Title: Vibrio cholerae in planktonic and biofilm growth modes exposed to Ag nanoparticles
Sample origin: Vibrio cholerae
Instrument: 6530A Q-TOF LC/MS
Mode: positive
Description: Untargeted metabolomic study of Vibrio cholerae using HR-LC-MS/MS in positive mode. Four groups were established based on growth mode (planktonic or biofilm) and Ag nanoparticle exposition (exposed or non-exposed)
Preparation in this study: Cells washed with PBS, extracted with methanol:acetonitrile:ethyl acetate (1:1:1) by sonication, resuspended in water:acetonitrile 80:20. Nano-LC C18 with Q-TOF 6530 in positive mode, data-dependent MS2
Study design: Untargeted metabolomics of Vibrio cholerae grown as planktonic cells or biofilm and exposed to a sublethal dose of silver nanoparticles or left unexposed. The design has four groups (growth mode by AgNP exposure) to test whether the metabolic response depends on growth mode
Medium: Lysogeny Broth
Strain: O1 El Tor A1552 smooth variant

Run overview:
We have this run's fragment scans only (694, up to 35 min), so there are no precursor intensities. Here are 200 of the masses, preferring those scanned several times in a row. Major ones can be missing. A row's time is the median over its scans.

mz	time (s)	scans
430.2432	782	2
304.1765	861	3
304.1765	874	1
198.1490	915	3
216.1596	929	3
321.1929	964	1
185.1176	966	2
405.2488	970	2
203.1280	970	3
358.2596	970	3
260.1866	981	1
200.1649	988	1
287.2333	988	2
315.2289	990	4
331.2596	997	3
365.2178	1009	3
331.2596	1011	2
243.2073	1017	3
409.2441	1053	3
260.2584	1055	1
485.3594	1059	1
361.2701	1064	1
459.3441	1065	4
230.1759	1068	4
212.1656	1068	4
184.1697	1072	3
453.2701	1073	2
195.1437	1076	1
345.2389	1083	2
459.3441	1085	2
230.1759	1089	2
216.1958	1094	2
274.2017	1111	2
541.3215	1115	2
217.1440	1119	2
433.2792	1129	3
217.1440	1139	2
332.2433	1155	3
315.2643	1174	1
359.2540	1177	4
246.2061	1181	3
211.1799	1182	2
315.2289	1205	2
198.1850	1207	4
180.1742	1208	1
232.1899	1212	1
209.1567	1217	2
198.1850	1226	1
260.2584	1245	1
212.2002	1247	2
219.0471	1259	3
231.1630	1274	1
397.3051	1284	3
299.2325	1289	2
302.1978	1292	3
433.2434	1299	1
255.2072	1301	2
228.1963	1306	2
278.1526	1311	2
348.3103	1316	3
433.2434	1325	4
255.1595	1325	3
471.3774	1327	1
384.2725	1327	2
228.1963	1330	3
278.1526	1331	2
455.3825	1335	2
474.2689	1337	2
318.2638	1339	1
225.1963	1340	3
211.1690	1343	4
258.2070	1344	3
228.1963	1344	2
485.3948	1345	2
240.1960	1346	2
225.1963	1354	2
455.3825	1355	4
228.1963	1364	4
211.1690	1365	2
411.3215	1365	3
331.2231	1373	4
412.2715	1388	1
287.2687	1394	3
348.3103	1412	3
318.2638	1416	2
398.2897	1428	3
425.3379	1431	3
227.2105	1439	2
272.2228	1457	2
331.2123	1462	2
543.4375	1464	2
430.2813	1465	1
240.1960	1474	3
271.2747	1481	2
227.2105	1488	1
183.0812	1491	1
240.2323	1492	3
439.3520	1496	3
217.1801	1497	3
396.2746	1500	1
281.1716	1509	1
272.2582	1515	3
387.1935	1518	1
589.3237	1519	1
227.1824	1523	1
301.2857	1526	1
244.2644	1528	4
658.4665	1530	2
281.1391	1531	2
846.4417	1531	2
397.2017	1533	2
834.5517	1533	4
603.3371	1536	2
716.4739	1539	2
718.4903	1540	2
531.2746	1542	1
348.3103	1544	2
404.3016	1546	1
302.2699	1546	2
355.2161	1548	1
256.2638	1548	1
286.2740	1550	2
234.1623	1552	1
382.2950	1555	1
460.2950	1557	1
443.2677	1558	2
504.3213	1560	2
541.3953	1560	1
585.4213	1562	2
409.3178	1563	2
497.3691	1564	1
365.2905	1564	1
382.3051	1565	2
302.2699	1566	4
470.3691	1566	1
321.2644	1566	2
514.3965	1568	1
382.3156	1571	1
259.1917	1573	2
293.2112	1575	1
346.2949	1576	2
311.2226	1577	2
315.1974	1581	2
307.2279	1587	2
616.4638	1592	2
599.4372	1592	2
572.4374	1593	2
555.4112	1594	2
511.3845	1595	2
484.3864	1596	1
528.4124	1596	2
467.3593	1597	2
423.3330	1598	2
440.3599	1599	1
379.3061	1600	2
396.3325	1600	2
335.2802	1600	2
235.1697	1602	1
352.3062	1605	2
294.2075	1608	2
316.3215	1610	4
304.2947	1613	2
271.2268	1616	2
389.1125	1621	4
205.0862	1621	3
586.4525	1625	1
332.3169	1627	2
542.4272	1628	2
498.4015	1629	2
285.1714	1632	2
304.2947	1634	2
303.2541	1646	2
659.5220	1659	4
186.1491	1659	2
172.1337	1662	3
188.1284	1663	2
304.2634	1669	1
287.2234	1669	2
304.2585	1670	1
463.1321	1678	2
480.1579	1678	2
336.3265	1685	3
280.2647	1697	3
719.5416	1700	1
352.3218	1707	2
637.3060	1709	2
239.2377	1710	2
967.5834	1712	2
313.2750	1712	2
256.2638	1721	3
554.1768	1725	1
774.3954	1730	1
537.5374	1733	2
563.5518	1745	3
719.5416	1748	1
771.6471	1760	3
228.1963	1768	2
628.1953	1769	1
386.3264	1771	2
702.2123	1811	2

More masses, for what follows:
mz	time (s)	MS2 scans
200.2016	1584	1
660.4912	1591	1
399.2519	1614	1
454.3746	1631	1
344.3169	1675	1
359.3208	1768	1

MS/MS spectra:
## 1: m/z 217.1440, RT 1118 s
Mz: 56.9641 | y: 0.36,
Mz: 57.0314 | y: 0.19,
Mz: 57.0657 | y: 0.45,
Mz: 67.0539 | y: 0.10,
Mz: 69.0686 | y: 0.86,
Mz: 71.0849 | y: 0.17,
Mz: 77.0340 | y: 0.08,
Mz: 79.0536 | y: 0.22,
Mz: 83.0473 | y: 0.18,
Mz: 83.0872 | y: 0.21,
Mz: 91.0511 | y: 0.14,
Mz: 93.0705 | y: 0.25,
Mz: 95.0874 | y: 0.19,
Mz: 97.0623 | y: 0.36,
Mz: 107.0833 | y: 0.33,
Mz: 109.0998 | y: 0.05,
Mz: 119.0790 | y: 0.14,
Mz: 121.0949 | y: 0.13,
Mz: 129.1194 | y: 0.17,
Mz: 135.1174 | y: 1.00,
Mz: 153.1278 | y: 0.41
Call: Likely Undecanedioic acid, O=C(O)CCCCCCCCCC(=O)O (C11H20O4, [M+H]+). A better scan would help confirm this. (p = 0.81).
Ranked candidates for C11H20O4 [M+H]+: Undecanedioic acid, O=C(O)CCCCCCCCCC(=O)O, p=0.81 | none of these, p=0.19
Peaks: 67.0539 = C5H7+ | 69.0686 = C5H9+ | 71.0849 = C5H11+ | 79.0536 = C6H7+ | 83.0473 = C5H7O+ | 93.0705 = C7H9+ | 109.0998 = C8H13+ | 135.1174 = C10H15+ | 153.1278 = C10H17O+

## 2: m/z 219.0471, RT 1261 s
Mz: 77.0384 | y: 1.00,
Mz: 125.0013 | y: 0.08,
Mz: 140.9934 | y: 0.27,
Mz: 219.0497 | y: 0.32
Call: Best structure, with high confidence: Diphenylsulfone, O=S(=O)(c1ccccc1)c1ccccc1 (C12H10O2S, [M+H]+). (p = 0.92). Likely class: Benzene and substituted derivatives.
Ranked candidates for C12H10O2S [M+H]+: Diphenylsulfone, O=S(=O)(c1ccccc1)c1ccccc1, p=0.92 | none of these, p=0.08
Peaks: 77.0384 = C6H5+ phenyl

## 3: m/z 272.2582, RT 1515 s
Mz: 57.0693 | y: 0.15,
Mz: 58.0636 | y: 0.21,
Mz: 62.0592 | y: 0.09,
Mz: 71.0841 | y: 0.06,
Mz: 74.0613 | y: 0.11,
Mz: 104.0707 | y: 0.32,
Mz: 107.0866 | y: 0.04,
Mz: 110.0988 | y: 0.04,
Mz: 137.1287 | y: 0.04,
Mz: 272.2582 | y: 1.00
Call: [M+H]+ of C16H33NO2; probably 2-(Dodecyldimethylammonio)acetate, CCCCCCCCCCCC[N+](C)(C)CC(=O)[O-] or a near isomer. (p = 0.80). Likely class: Carboxylic acids and derivatives.
Peaks: 57.0693 = C4H9+ | 58.0636 = C3H8N+ | 62.0592 = C2H8NO+ | 71.0841 = C5H11+ | 74.0613 = C3H8NO+ | 104.0707 = C4H10NO2+ | 107.0866 = C8H11+ | 272.2582 = C16H34NO2+ (precursor)

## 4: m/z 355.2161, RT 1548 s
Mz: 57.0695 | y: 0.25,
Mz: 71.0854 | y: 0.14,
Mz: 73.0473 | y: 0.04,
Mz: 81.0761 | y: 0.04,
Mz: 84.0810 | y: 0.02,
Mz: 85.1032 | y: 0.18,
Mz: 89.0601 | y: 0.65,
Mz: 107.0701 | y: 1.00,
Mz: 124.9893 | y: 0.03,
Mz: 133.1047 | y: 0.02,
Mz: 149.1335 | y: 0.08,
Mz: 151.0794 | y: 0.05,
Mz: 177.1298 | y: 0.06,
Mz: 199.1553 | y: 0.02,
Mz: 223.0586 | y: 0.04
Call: [M+H]+ of C16H34O6S; probably 2-(2-dodecoxyethoxy)ethyl hydrogen sulfate, CCCCCCCCCCCCOCCOCCOS(=O)(=O)O or a near isomer. (p = 0.71). Likely class: Organic sulfuric acids and derivatives.
Peaks: 57.0695 = C4H9+ | 71.0854 = C5H11+ | 89.0601 = C4H9O2+ | 107.0701 = C4H11O3+ | 151.0794 = C6H15O2S+ | 177.1298 = C9H21OS+

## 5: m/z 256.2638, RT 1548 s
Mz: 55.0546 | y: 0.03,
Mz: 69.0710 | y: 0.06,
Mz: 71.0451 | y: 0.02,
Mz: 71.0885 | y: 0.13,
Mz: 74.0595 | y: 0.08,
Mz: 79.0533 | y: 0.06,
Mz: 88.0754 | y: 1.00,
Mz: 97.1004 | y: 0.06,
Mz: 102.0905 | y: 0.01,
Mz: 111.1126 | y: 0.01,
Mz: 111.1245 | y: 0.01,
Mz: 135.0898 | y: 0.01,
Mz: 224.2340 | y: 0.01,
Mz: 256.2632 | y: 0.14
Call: [M+H]+ of C16H33NO; probably Palmitamide, CCCCCCCCCCCCCCCC(N)=O or a near isomer. (p = 0.76). Likely class: Fatty Acyls.
Ranked candidates for C16H33NO [M+H]+: Palmitamide, CCCCCCCCCCCCCCCC(N)=O, p=0.37 | none of these, p=0.63
Peaks: 69.0710 = C5H9+ | 74.0595 = C3H8NO+ | 79.0533 = C6H7+ | 88.0754 = C4H10NO+ | 97.1004 = C7H13+ | 256.2632 = C16H34NO+ (precursor)

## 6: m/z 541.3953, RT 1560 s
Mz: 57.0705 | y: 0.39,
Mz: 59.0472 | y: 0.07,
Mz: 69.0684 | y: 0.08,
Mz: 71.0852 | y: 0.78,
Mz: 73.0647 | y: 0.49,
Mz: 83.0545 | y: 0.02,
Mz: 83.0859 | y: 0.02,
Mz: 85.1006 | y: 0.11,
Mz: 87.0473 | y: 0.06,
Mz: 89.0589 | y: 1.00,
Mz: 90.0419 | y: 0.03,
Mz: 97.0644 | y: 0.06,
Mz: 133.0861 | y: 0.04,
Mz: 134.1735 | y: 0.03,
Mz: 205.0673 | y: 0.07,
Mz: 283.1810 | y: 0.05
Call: Tentatively CCCCCCCCCOCCOCCOCCOCCOCCOCCOCCOCCOCCO or a related isomer (C27H56O10, [M+H]+). (p = 0.52). Likely class: Organooxygen compounds.
Ranked candidates for C27H56O10 [M+H]+: CCCCCCCCCOCCOCCOCCOCCOCCOCCOCCOCCOCCO, p=0.41 | none of these, p=0.59
Peaks: 57.0705 = C4H9+ | 69.0684 = C5H9+ | 71.0852 = C5H11+ | 73.0647 = C4H9O+ | 85.1006 = C6H13+ | 89.0589 = C4H9O2+ | 97.0644 = C6H9O+ | 133.0861 = C6H13O3+

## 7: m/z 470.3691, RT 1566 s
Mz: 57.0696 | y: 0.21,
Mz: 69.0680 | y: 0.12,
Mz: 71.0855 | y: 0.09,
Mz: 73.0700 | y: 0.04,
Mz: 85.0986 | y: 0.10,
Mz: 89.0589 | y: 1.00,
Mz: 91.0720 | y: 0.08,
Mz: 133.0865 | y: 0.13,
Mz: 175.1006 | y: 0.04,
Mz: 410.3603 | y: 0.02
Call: Tentatively CCCCCCCCCOCCOCCOCCOCCOCCOCCOCCO or a related isomer (C23H48O8, [M+NH4]+). (p = 0.52). Likely class: Organooxygen compounds.
Ranked candidates for C23H48O8 [M+NH4]+: CCCCCCCCCOCCOCCOCCOCCOCCOCCOCCO, p=0.41 | CCC(C)CCCCCOCCOCCOCCOCCOCCOCCOCCO (in silico), p=0.03 | CC(C)CCCCCCOCCOCCOCCOCCOCCOCCOCCO (in silico), p=0.03 | none of these, p=0.53
Peaks: 57.0696 = C4H9+ | 69.0680 = C5H9+ | 71.0855 = C5H11+ | 89.0589 = C4H9O2+ | 133.0865 = C6H13O3+

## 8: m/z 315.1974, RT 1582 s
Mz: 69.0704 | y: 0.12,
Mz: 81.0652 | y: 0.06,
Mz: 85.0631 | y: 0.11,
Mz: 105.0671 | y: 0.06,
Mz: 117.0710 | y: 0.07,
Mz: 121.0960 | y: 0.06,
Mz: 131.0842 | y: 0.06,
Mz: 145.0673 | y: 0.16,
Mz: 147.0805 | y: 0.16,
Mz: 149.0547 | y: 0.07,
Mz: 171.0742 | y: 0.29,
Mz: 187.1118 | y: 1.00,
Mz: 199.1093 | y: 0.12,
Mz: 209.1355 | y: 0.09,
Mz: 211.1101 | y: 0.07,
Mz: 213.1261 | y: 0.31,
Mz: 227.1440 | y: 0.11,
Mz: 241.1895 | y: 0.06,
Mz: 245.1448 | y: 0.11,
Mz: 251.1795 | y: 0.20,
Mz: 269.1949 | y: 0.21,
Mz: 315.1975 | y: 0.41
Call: Level 3: C20H26O3 | [M+H]+ | 1,4a-dimethyl-9-oxo-7-propan-2-yl-3,4,10,10a-tetrahydro-2H-phenanthrene-1-carboxylic acid or isomer | c12ccc(C(C)C)cc1C(=O)CC1C(C)(C(=O)O)CCCC21C. Class: Lipids and lipid-like molecules / Prenol lipids.
Peaks: 131.0842 = C10H11+ | 147.0805 = C10H11O+ | 187.1118 = C13H15O+ | 199.1093 = C14H15O+ | 213.1261 = C15H17O+ | 227.1440 = C16H19O+ | 251.1795 = C19H23+ | 315.1975 = C20H27O3+ (precursor)

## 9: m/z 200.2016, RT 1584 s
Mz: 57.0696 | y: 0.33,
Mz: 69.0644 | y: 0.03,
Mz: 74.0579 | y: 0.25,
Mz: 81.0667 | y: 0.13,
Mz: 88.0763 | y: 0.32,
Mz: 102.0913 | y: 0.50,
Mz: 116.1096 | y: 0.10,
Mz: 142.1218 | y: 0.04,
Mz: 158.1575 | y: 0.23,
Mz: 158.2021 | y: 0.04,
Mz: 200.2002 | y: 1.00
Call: [M+H]+ of C12H25NO; probably Dodecanamide, CCCCCCCCCCCC(N)=O or a near isomer. (p = 0.73). Likely class: Fatty Acyls.
Peaks: 57.0696 = C4H9+ | 88.0763 = C4H10NO+ | 102.0913 = C5H12NO+ | 142.1218 = C8H16NO+ | 200.2002 = C12H26NO+ (precursor)

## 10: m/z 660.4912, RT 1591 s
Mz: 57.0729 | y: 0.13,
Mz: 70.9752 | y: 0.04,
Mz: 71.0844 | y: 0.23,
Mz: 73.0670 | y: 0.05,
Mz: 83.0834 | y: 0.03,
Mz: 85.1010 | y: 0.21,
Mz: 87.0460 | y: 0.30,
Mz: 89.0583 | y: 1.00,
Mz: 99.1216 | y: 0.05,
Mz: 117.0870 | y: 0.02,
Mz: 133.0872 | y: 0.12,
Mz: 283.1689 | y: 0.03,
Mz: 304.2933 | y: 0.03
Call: Tentatively CCCCCCCCCCOCCOCCOCCOCCOCCOCCOCCOCCOCCOCCOCCO or a related isomer (C32H66O12, [M+NH4]+). (p = 0.59). Likely class: Organooxygen compounds.
Peaks: 71.0844 = C5H11+ | 85.1010 = C6H13+ | 89.0583 = C4H9O2+

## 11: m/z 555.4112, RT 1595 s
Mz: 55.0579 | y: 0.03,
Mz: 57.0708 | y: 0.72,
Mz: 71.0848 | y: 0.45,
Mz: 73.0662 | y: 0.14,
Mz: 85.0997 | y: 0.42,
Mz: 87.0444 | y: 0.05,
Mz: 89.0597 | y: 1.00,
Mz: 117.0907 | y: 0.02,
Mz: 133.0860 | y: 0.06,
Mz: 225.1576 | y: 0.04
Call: Tentatively CCCCCCCCCCOCCOCCOCCOCCOCCOCCOCCOCCOCCO or a related isomer (C28H58O10, [M+H]+). (p = 0.51). Likely class: Organooxygen compounds.
Peaks: 57.0708 = C4H9+ | 71.0848 = C5H11+ | 85.0997 = C6H13+ | 87.0444 = C4H7O2+ | 89.0597 = C4H9O2+ | 133.0860 = C6H13O3+

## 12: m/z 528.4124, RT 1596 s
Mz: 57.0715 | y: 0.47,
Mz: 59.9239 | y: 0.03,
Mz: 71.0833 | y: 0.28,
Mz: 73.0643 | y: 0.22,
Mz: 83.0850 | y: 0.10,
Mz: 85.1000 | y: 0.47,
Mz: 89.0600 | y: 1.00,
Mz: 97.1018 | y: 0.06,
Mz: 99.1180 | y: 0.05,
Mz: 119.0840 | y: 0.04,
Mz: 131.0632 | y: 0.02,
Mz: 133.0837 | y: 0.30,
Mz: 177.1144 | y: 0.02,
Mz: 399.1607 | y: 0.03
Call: Tentatively CCCCCCCCCCOCCOCCOCCOCCOCCOCCOCCOCCO or a related isomer (C26H54O9, [M+NH4]+). (p = 0.70). Likely class: Organooxygen compounds.
Peaks: 73.0643 = C4H9O+ | 83.0850 = C6H11+ | 85.1000 = C6H13+ | 89.0600 = C4H9O2+ | 97.1018 = C7H13+ | 99.1180 = C7H15+ | 133.0837 = C6H13O3+

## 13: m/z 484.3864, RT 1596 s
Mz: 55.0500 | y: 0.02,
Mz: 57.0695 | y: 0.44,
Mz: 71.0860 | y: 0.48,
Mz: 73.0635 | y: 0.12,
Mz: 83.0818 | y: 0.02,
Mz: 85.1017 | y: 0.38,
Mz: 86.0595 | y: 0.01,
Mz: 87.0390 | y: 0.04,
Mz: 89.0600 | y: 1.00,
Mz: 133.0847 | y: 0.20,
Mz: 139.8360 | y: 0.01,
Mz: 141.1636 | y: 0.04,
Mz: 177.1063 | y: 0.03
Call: Tentatively CCCCCCCCCCOCCOCCOCCOCCOCCOCCOCCO or a related isomer (C24H50O8, [M+NH4]+). (p = 0.65). Likely class: Organooxygen compounds.
Peaks: 57.0695 = C4H9+ | 71.0860 = C5H11+ | 73.0635 = C4H9O+ | 85.1017 = C6H13+ | 89.0600 = C4H9O2+ | 133.0847 = C6H13O3+

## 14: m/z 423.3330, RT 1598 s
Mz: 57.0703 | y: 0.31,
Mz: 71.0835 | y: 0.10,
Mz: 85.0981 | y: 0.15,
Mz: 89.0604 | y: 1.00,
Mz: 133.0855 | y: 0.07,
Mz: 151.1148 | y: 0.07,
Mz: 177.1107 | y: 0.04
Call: Tentatively CCCCCCCCCCOCCOCCOCCOCCOCCOCCO or a related isomer (C22H46O7, [M+H]+). (p = 0.59). Likely class: Organooxygen compounds.
Peaks: 57.0703 = C4H9+ | 89.0604 = C4H9O2+ | 133.0855 = C6H13O3+

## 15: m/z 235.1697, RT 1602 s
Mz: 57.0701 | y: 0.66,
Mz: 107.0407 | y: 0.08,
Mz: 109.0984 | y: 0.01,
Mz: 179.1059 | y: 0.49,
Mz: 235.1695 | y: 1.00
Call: Tentatively 3,5-Ditert-butyl-4-hydroxybenzaldehyde, CC(C)(C)c1cc(C=O)cc(C(C)(C)C)c1O or a related isomer (C15H22O2, [M+H]+). (p = 0.52).
Ranked candidates for C15H22O2 [M+H]+: 3,5-Ditert-butyl-4-hydroxybenzaldehyde, CC(C)(C)c1cc(C=O)cc(C(C)(C)C)c1O, p=0.48 | 3,5-Di-tert-butylsalicylaldehyde, CC(C)(C)c1cc(C=O)c(O)c(C(C)(C)C)c1, p=0.10 | 2-methylpropyl 4-tert-butylbenzoate, CC(C)COC(=O)c1ccc(C(C)(C)C)cc1, p=0.04 | none of these, p=0.38
Peaks: 57.0701 = C4H9+ | 179.1059 = C11H15O2+ | 235.1695 = C15H23O2+ (precursor)

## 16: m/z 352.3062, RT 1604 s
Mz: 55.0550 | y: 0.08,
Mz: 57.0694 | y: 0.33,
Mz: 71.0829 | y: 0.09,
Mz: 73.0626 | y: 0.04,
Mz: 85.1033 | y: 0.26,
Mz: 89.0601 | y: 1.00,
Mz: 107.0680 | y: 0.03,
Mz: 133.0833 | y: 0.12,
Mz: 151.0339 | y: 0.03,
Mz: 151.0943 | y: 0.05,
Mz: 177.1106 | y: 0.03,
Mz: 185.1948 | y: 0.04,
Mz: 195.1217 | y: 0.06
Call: Tentatively 2-[2-[2-(2-decoxyethoxy)ethoxy]ethoxy]ethanol, CCCCCCCCCCOCCOCCOCCOCCO or a related isomer (C18H38O5, [M+NH4]+). (p = 0.58). Likely class: Organooxygen compounds.
Peaks: 55.0550 = C4H7+ | 57.0694 = C4H9+ | 151.0943 = C6H15O4+ | 195.1217 = C8H19O5+

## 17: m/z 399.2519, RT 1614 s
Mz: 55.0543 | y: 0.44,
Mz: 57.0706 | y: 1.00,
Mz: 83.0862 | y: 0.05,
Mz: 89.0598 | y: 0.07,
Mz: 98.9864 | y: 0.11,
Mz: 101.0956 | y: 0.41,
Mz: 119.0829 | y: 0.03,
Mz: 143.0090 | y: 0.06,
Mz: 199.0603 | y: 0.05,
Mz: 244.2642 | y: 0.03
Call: Neutral formula C18H39O7P ([M+H]+); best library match Tri(butoxyethyl)phosphate, SMILES CCCCOCCOP(=O)(OCCOCCCC)OCCOCCCC. Belongs to Organic acids and derivatives > Organic phosphoric acids and derivatives.
Peaks: 55.0543 = C4H7+ | 57.0706 = C4H9+ from *CCCC | 83.0862 = C6H11+ | 89.0598 = C4H9O2+ | 101.0956 = C6H13O+ from *CCOCCCC | 143.0090 = C2H8O5P+

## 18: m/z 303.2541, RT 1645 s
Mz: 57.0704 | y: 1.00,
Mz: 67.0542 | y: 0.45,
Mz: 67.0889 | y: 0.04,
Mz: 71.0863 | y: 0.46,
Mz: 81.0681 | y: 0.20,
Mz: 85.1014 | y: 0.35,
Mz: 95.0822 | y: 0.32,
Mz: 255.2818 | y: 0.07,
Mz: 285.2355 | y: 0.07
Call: A weak lead: MG 14:0, C17H34O4, [M+H]+. (p = 0.54).
Peaks: 57.0704 = C4H9+ | 67.0542 = C5H7+ | 71.0863 = C5H11+ | 81.0681 = C6H9+ | 85.1014 = C6H13+

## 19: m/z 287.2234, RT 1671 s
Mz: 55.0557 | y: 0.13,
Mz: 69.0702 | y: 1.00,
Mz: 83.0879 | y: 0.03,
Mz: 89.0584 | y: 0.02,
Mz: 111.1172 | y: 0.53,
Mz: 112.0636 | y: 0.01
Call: Likely 2,2,4-Trimethyl-1,3-pentadienol diisobutyrate, CC(C)C(=O)OCC(C)(C)C(OC(=O)C(C)C)C(C)C (C16H30O4, [M+H]+). (p = 0.85). Likely class: Carboxylic acids and derivatives.
Ranked candidates for C16H30O4 [M+H]+: 2,2,4-Trimethyl-1,3-pentadienol diisobutyrate, CC(C)C(=O)OCC(C)(C)C(OC(=O)C(C)C)C(C)C, p=0.85 | none of these, p=0.15
Peaks: 55.0557 = C4H7+ | 69.0702 = C5H9+ | 111.1172 = C8H15+

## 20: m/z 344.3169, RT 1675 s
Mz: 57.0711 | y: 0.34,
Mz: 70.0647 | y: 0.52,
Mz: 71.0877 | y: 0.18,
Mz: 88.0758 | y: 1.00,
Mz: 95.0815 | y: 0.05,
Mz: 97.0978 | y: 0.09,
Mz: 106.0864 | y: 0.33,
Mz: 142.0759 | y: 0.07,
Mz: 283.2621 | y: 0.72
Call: Tentatively N,N-bis(2-hydroxyethyl)hexadecanamide, CCCCCCCCCCCCCCCC(=O)N(CCO)CCO or a related isomer (C20H41NO3, [M+H]+). (p = 0.63). Likely class: Fatty Acyls.
Peaks: 57.0711 = C4H9+ | 70.0647 = C4H8N+ | 88.0758 = C4H10NO+ | 106.0864 = C4H12NO2+ | 283.2621 = C18H35O2+

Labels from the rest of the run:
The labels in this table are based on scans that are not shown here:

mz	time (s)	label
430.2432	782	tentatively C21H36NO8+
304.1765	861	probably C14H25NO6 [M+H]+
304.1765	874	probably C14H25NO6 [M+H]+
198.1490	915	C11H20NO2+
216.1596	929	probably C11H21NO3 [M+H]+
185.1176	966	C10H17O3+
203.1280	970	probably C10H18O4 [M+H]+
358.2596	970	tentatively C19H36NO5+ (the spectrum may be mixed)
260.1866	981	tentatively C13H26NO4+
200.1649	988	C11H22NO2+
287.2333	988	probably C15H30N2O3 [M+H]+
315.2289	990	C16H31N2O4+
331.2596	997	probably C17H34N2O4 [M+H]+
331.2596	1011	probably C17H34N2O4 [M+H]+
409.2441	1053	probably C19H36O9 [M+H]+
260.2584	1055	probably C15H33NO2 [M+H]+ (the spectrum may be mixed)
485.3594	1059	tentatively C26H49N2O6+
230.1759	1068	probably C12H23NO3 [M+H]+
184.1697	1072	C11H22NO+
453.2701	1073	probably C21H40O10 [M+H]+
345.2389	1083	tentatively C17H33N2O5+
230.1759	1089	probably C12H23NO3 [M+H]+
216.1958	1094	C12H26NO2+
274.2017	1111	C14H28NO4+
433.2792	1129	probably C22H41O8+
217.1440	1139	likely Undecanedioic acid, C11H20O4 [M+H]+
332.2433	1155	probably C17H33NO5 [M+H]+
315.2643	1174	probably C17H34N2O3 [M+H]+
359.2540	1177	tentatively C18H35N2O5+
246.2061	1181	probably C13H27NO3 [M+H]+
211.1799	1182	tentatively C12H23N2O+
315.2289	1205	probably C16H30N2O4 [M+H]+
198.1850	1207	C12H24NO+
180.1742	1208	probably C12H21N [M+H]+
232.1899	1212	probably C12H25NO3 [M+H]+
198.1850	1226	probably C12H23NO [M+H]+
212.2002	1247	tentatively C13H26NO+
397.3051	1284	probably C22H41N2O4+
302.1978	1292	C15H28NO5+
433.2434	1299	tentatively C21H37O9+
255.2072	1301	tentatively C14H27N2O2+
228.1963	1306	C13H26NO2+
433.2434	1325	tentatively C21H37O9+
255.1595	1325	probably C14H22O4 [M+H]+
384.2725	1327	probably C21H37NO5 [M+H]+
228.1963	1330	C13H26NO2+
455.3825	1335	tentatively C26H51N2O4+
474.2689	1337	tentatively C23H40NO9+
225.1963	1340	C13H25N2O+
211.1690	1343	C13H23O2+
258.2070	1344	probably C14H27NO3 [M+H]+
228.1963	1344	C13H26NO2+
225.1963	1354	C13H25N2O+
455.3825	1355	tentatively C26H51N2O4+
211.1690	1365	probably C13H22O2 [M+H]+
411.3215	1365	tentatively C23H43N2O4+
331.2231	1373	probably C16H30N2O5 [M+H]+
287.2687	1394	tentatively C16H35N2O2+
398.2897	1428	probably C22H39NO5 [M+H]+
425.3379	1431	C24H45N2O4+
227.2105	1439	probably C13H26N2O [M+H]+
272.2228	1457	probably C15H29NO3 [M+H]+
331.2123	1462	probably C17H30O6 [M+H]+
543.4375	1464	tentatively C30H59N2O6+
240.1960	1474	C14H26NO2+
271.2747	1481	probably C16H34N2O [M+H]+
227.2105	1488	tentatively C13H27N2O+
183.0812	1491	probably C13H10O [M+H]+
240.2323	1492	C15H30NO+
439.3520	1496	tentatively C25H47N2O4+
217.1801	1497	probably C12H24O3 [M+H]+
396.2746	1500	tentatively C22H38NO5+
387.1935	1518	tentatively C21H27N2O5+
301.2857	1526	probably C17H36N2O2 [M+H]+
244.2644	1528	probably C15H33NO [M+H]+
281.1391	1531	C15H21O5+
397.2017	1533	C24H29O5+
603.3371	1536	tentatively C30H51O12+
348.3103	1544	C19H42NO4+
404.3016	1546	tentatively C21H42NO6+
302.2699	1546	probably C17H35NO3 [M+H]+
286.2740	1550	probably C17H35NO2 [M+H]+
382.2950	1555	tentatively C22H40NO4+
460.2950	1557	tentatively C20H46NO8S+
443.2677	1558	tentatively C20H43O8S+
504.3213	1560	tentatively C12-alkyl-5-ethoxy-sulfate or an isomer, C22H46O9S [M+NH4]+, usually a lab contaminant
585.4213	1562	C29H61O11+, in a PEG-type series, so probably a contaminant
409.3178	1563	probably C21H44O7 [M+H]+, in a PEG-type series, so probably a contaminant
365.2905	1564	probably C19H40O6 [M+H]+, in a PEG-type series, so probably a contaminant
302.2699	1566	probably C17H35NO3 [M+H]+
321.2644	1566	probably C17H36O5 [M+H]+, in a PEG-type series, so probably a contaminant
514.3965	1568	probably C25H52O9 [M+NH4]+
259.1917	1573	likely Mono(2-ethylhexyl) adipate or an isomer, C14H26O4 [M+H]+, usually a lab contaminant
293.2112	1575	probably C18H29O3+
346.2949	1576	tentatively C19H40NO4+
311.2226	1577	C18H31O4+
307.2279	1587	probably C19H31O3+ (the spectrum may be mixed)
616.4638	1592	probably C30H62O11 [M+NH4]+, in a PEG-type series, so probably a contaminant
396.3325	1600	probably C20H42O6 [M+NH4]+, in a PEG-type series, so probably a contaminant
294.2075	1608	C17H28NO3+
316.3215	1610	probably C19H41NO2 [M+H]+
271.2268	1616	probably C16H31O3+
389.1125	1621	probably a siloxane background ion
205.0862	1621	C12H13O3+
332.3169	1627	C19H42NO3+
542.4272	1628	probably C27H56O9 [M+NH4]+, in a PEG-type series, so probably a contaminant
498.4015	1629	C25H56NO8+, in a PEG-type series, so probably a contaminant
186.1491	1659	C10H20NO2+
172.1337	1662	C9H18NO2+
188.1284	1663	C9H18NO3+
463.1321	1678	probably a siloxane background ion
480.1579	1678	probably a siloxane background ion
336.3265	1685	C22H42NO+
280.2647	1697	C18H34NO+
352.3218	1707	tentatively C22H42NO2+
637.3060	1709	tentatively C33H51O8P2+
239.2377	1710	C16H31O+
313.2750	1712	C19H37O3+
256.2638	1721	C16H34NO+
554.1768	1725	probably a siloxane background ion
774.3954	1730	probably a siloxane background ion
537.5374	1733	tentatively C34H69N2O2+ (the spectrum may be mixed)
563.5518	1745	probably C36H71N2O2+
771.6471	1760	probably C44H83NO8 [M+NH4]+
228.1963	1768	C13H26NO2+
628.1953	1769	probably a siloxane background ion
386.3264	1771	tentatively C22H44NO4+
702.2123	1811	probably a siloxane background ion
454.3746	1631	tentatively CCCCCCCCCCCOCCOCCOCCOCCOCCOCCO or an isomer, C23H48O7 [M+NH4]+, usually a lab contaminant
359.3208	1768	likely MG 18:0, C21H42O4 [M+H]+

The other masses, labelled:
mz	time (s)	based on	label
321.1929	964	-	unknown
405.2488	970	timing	probably [2M+H]+ of the molecule that gives 203.1280 (C10H18O4)
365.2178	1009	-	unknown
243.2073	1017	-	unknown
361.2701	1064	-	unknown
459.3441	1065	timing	probably [2M+H]+ of the molecule that gives 230.1759 (C12H23NO3)
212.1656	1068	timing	probably [M+H-H2O]+ of the molecule that gives 230.1759 (C12H23NO3)
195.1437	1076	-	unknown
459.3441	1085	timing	probably [2M+H]+ of the molecule that gives 230.1759 (C12H23NO3)
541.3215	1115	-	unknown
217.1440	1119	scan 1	likely Undecanedioic acid, C11H20O4 [M+H]+
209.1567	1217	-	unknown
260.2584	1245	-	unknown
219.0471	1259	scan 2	Diphenylsulfone, C12H10O2S [M+H]+, usually a lab contaminant
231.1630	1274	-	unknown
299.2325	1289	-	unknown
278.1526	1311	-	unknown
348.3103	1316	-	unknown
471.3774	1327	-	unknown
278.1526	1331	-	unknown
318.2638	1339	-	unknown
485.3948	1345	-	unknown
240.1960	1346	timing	probably [M+H-H2O]+ of the molecule that gives 258.2070 (C14H27NO3)
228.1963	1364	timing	probably [M+NH4]+ of the molecule that gives 211.1690 (C13H22O2)
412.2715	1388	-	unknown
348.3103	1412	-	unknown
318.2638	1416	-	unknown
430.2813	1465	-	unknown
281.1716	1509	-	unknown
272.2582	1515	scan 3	likely 2-(Dodecyldimethylammonio)acetate or an isomer, C16H33NO2 [M+H]+, usually a lab contaminant
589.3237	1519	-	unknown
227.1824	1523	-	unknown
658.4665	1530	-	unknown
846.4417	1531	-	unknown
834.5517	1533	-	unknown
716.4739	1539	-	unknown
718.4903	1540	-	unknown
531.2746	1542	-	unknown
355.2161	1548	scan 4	likely 2-(2-dodecoxyethoxy)ethyl hydrogen sulfate or an isomer, C16H34O6S [M+H]+, usually a lab contaminant
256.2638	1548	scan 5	likely Palmitamide or an isomer, C16H33NO [M+H]+, usually a lab contaminant
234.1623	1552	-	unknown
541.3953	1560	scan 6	tentatively CCCCCCCCCOCCOCCOCCOCCOCCOCCOCCOCCOCCO or an isomer, C27H56O10 [M+H]+, usually a lab contaminant
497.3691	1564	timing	probably [M+H]+ of the molecule that gives 514.3965 (C25H52O9)
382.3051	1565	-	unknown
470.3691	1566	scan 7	tentatively CCCCCCCCCOCCOCCOCCOCCOCCOCCOCCO or an isomer, C23H48O8 [M+NH4]+, usually a lab contaminant
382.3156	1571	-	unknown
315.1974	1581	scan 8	tentatively 1,4a-dimethyl-9-oxo-7-propan-2-yl-3,4,10,10a-tetrahydro-2H-phenanthrene-1-carboxylic acid or an isomer, C20H26O3 [M+H]+
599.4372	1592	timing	probably [M+H]+ of the molecule that gives 616.4638 (C30H62O11), in a PEG-type series, so probably a contaminant
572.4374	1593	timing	probably [M+NH4]+ of the molecule that gives 555.4112 (tentatively CCCCCCCCCCOCCOCCOCCOCCOCCOCCOCCOCCOCCO or an isomer), usually a lab contaminant
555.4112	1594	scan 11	tentatively CCCCCCCCCCOCCOCCOCCOCCOCCOCCOCCOCCOCCO or an isomer, C28H58O10 [M+H]+, usually a lab contaminant
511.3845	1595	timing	probably [M+H]+ of the molecule that gives 528.4124 (tentatively CCCCCCCCCCOCCOCCOCCOCCOCCOCCOCCOCCO or an isomer), usually a lab contaminant
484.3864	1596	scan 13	tentatively CCCCCCCCCCOCCOCCOCCOCCOCCOCCOCCO or an isomer, C24H50O8 [M+NH4]+, usually a lab contaminant
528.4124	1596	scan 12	tentatively CCCCCCCCCCOCCOCCOCCOCCOCCOCCOCCOCCO or an isomer, C26H54O9 [M+NH4]+, usually a lab contaminant
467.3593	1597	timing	probably [M+H]+ of the molecule that gives 484.3864 (tentatively CCCCCCCCCCOCCOCCOCCOCCOCCOCCOCCO or an isomer), usually a lab contaminant
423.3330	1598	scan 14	tentatively CCCCCCCCCCOCCOCCOCCOCCOCCOCCO or an isomer, C22H46O7 [M+H]+, usually a lab contaminant
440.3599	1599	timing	probably [M+NH4]+ of the molecule that gives 423.3330 (tentatively CCCCCCCCCCOCCOCCOCCOCCOCCOCCO or an isomer), usually a lab contaminant
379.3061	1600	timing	probably [M+H]+ of the molecule that gives 396.3325 (C20H42O6), in a PEG-type series, so probably a contaminant
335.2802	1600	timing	probably [M+H]+ of the molecule that gives 352.3062 (C18H38O5), usually a lab contaminant
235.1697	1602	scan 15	tentatively 3,5-Ditert-butyl-4-hydroxybenzaldehyde or an isomer, C15H22O2 [M+H]+, usually a lab contaminant
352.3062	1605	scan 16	tentatively 2-[2-[2-(2-decoxyethoxy)ethoxy]ethoxy]ethanol or an isomer, C18H38O5 [M+NH4]+, usually a lab contaminant
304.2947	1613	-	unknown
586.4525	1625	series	probably a PEG-type polymer or detergent, in a series 44.026 Da apart in neutral mass
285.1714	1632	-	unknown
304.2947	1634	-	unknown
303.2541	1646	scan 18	tentatively MG 14:0, C17H34O4 [M+H]+
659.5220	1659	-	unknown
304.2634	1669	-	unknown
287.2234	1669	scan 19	likely 2,2,4-Trimethyl-1,3-pentadienol diisobutyrate, C16H30O4 [M+H]+, usually a lab contaminant
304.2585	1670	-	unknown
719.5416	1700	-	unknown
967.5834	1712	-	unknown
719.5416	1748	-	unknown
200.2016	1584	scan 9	likely Dodecanamide or an isomer, C12H25NO [M+H]+, usually a lab contaminant
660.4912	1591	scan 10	tentatively CCCCCCCCCCOCCOCCOCCOCCOCCOCCOCCOCCOCCOCCOCCO or an isomer, C32H66O12 [M+NH4]+, usually a lab contaminant
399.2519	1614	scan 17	putatively Tri(butoxyethyl)phosphate, C18H39O7P [M+H]+, usually a lab contaminant
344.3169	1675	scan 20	tentatively N,N-bis(2-hydroxyethyl)hexadecanamide or an isomer, C20H41NO3 [M+H]+, usually a lab contaminant

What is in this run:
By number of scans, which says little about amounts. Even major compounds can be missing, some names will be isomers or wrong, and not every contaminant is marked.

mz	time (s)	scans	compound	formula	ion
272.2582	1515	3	likely 2-(Dodecyldimethylammonio)acetate or an isomer, usually a lab contaminant	C16H33NO2	[M+H]+
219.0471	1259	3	Diphenylsulfone, usually a lab contaminant	C12H10O2S	[M+H]+
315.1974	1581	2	tentatively 1,4a-dimethyl-9-oxo-7-propan-2-yl-3,4,10,10a-tetrahydro-2H-phenanthrene-1-carboxylic acid or an isomer	C20H26O3	[M+H]+
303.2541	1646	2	tentatively MG 14:0	C17H34O4	[M+H]+
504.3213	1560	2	tentatively C12-alkyl-5-ethoxy-sulfate or an isomer, usually a lab contaminant	C22H46O9S	[M+NH4]+
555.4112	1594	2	tentatively CCCCCCCCCCOCCOCCOCCOCCOCCOCCOCCOCCOCCO or an isomer, usually a lab contaminant	C28H58O10	[M+H]+
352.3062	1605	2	tentatively 2-[2-[2-(2-decoxyethoxy)ethoxy]ethoxy]ethanol or an isomer, usually a lab contaminant	C18H38O5	[M+NH4]+
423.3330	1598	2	tentatively CCCCCCCCCCOCCOCCOCCOCCOCCOCCO or an isomer, usually a lab contaminant	C22H46O7	[M+H]+
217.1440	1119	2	likely Undecanedioic acid	C11H20O4	[M+H]+
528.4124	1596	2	tentatively CCCCCCCCCCOCCOCCOCCOCCOCCOCCOCCOCCO or an isomer, usually a lab contaminant	C26H54O9	[M+NH4]+
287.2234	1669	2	likely 2,2,4-Trimethyl-1,3-pentadienol diisobutyrate, usually a lab contaminant	C16H30O4	[M+H]+
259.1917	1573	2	likely Mono(2-ethylhexyl) adipate or an isomer, usually a lab contaminant	C14H26O4	[M+H]+
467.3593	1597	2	tentatively CCCCCCCCCCOCCOCCOCCOCCOCCOCCOCCO or an isomer, usually a lab contaminant	C24H50O8	probably [M+H]+
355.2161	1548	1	likely 2-(2-dodecoxyethoxy)ethyl hydrogen sulfate or an isomer, usually a lab contaminant	C16H34O6S	[M+H]+
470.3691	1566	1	tentatively CCCCCCCCCOCCOCCOCCOCCOCCOCCOCCO or an isomer, usually a lab contaminant	C23H48O8	[M+NH4]+
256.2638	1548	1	likely Palmitamide or an isomer, usually a lab contaminant	C16H33NO	[M+H]+
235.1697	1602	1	tentatively 3,5-Ditert-butyl-4-hydroxybenzaldehyde or an isomer, usually a lab contaminant	C15H22O2	[M+H]+
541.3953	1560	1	tentatively CCCCCCCCCOCCOCCOCCOCCOCCOCCOCCOCCOCCO or an isomer, usually a lab contaminant	C27H56O10	[M+H]+
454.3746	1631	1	tentatively CCCCCCCCCCCOCCOCCOCCOCCOCCOCCO or an isomer, usually a lab contaminant	C23H48O7	[M+NH4]+
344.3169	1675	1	tentatively N,N-bis(2-hydroxyethyl)hexadecanamide or an isomer, usually a lab contaminant	C20H41NO3	[M+H]+
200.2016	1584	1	likely Dodecanamide or an isomer, usually a lab contaminant	C12H25NO	[M+H]+
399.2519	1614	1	putatively Tri(butoxyethyl)phosphate, usually a lab contaminant	C18H39O7P	[M+H]+
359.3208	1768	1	likely MG 18:0	C21H42O4	[M+H]+
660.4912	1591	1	tentatively CCCCCCCCCCOCCOCCOCCOCCOCCOCCOCCOCCOCCOCCOCCO or an isomer, usually a lab contaminant	C32H66O12	[M+NH4]+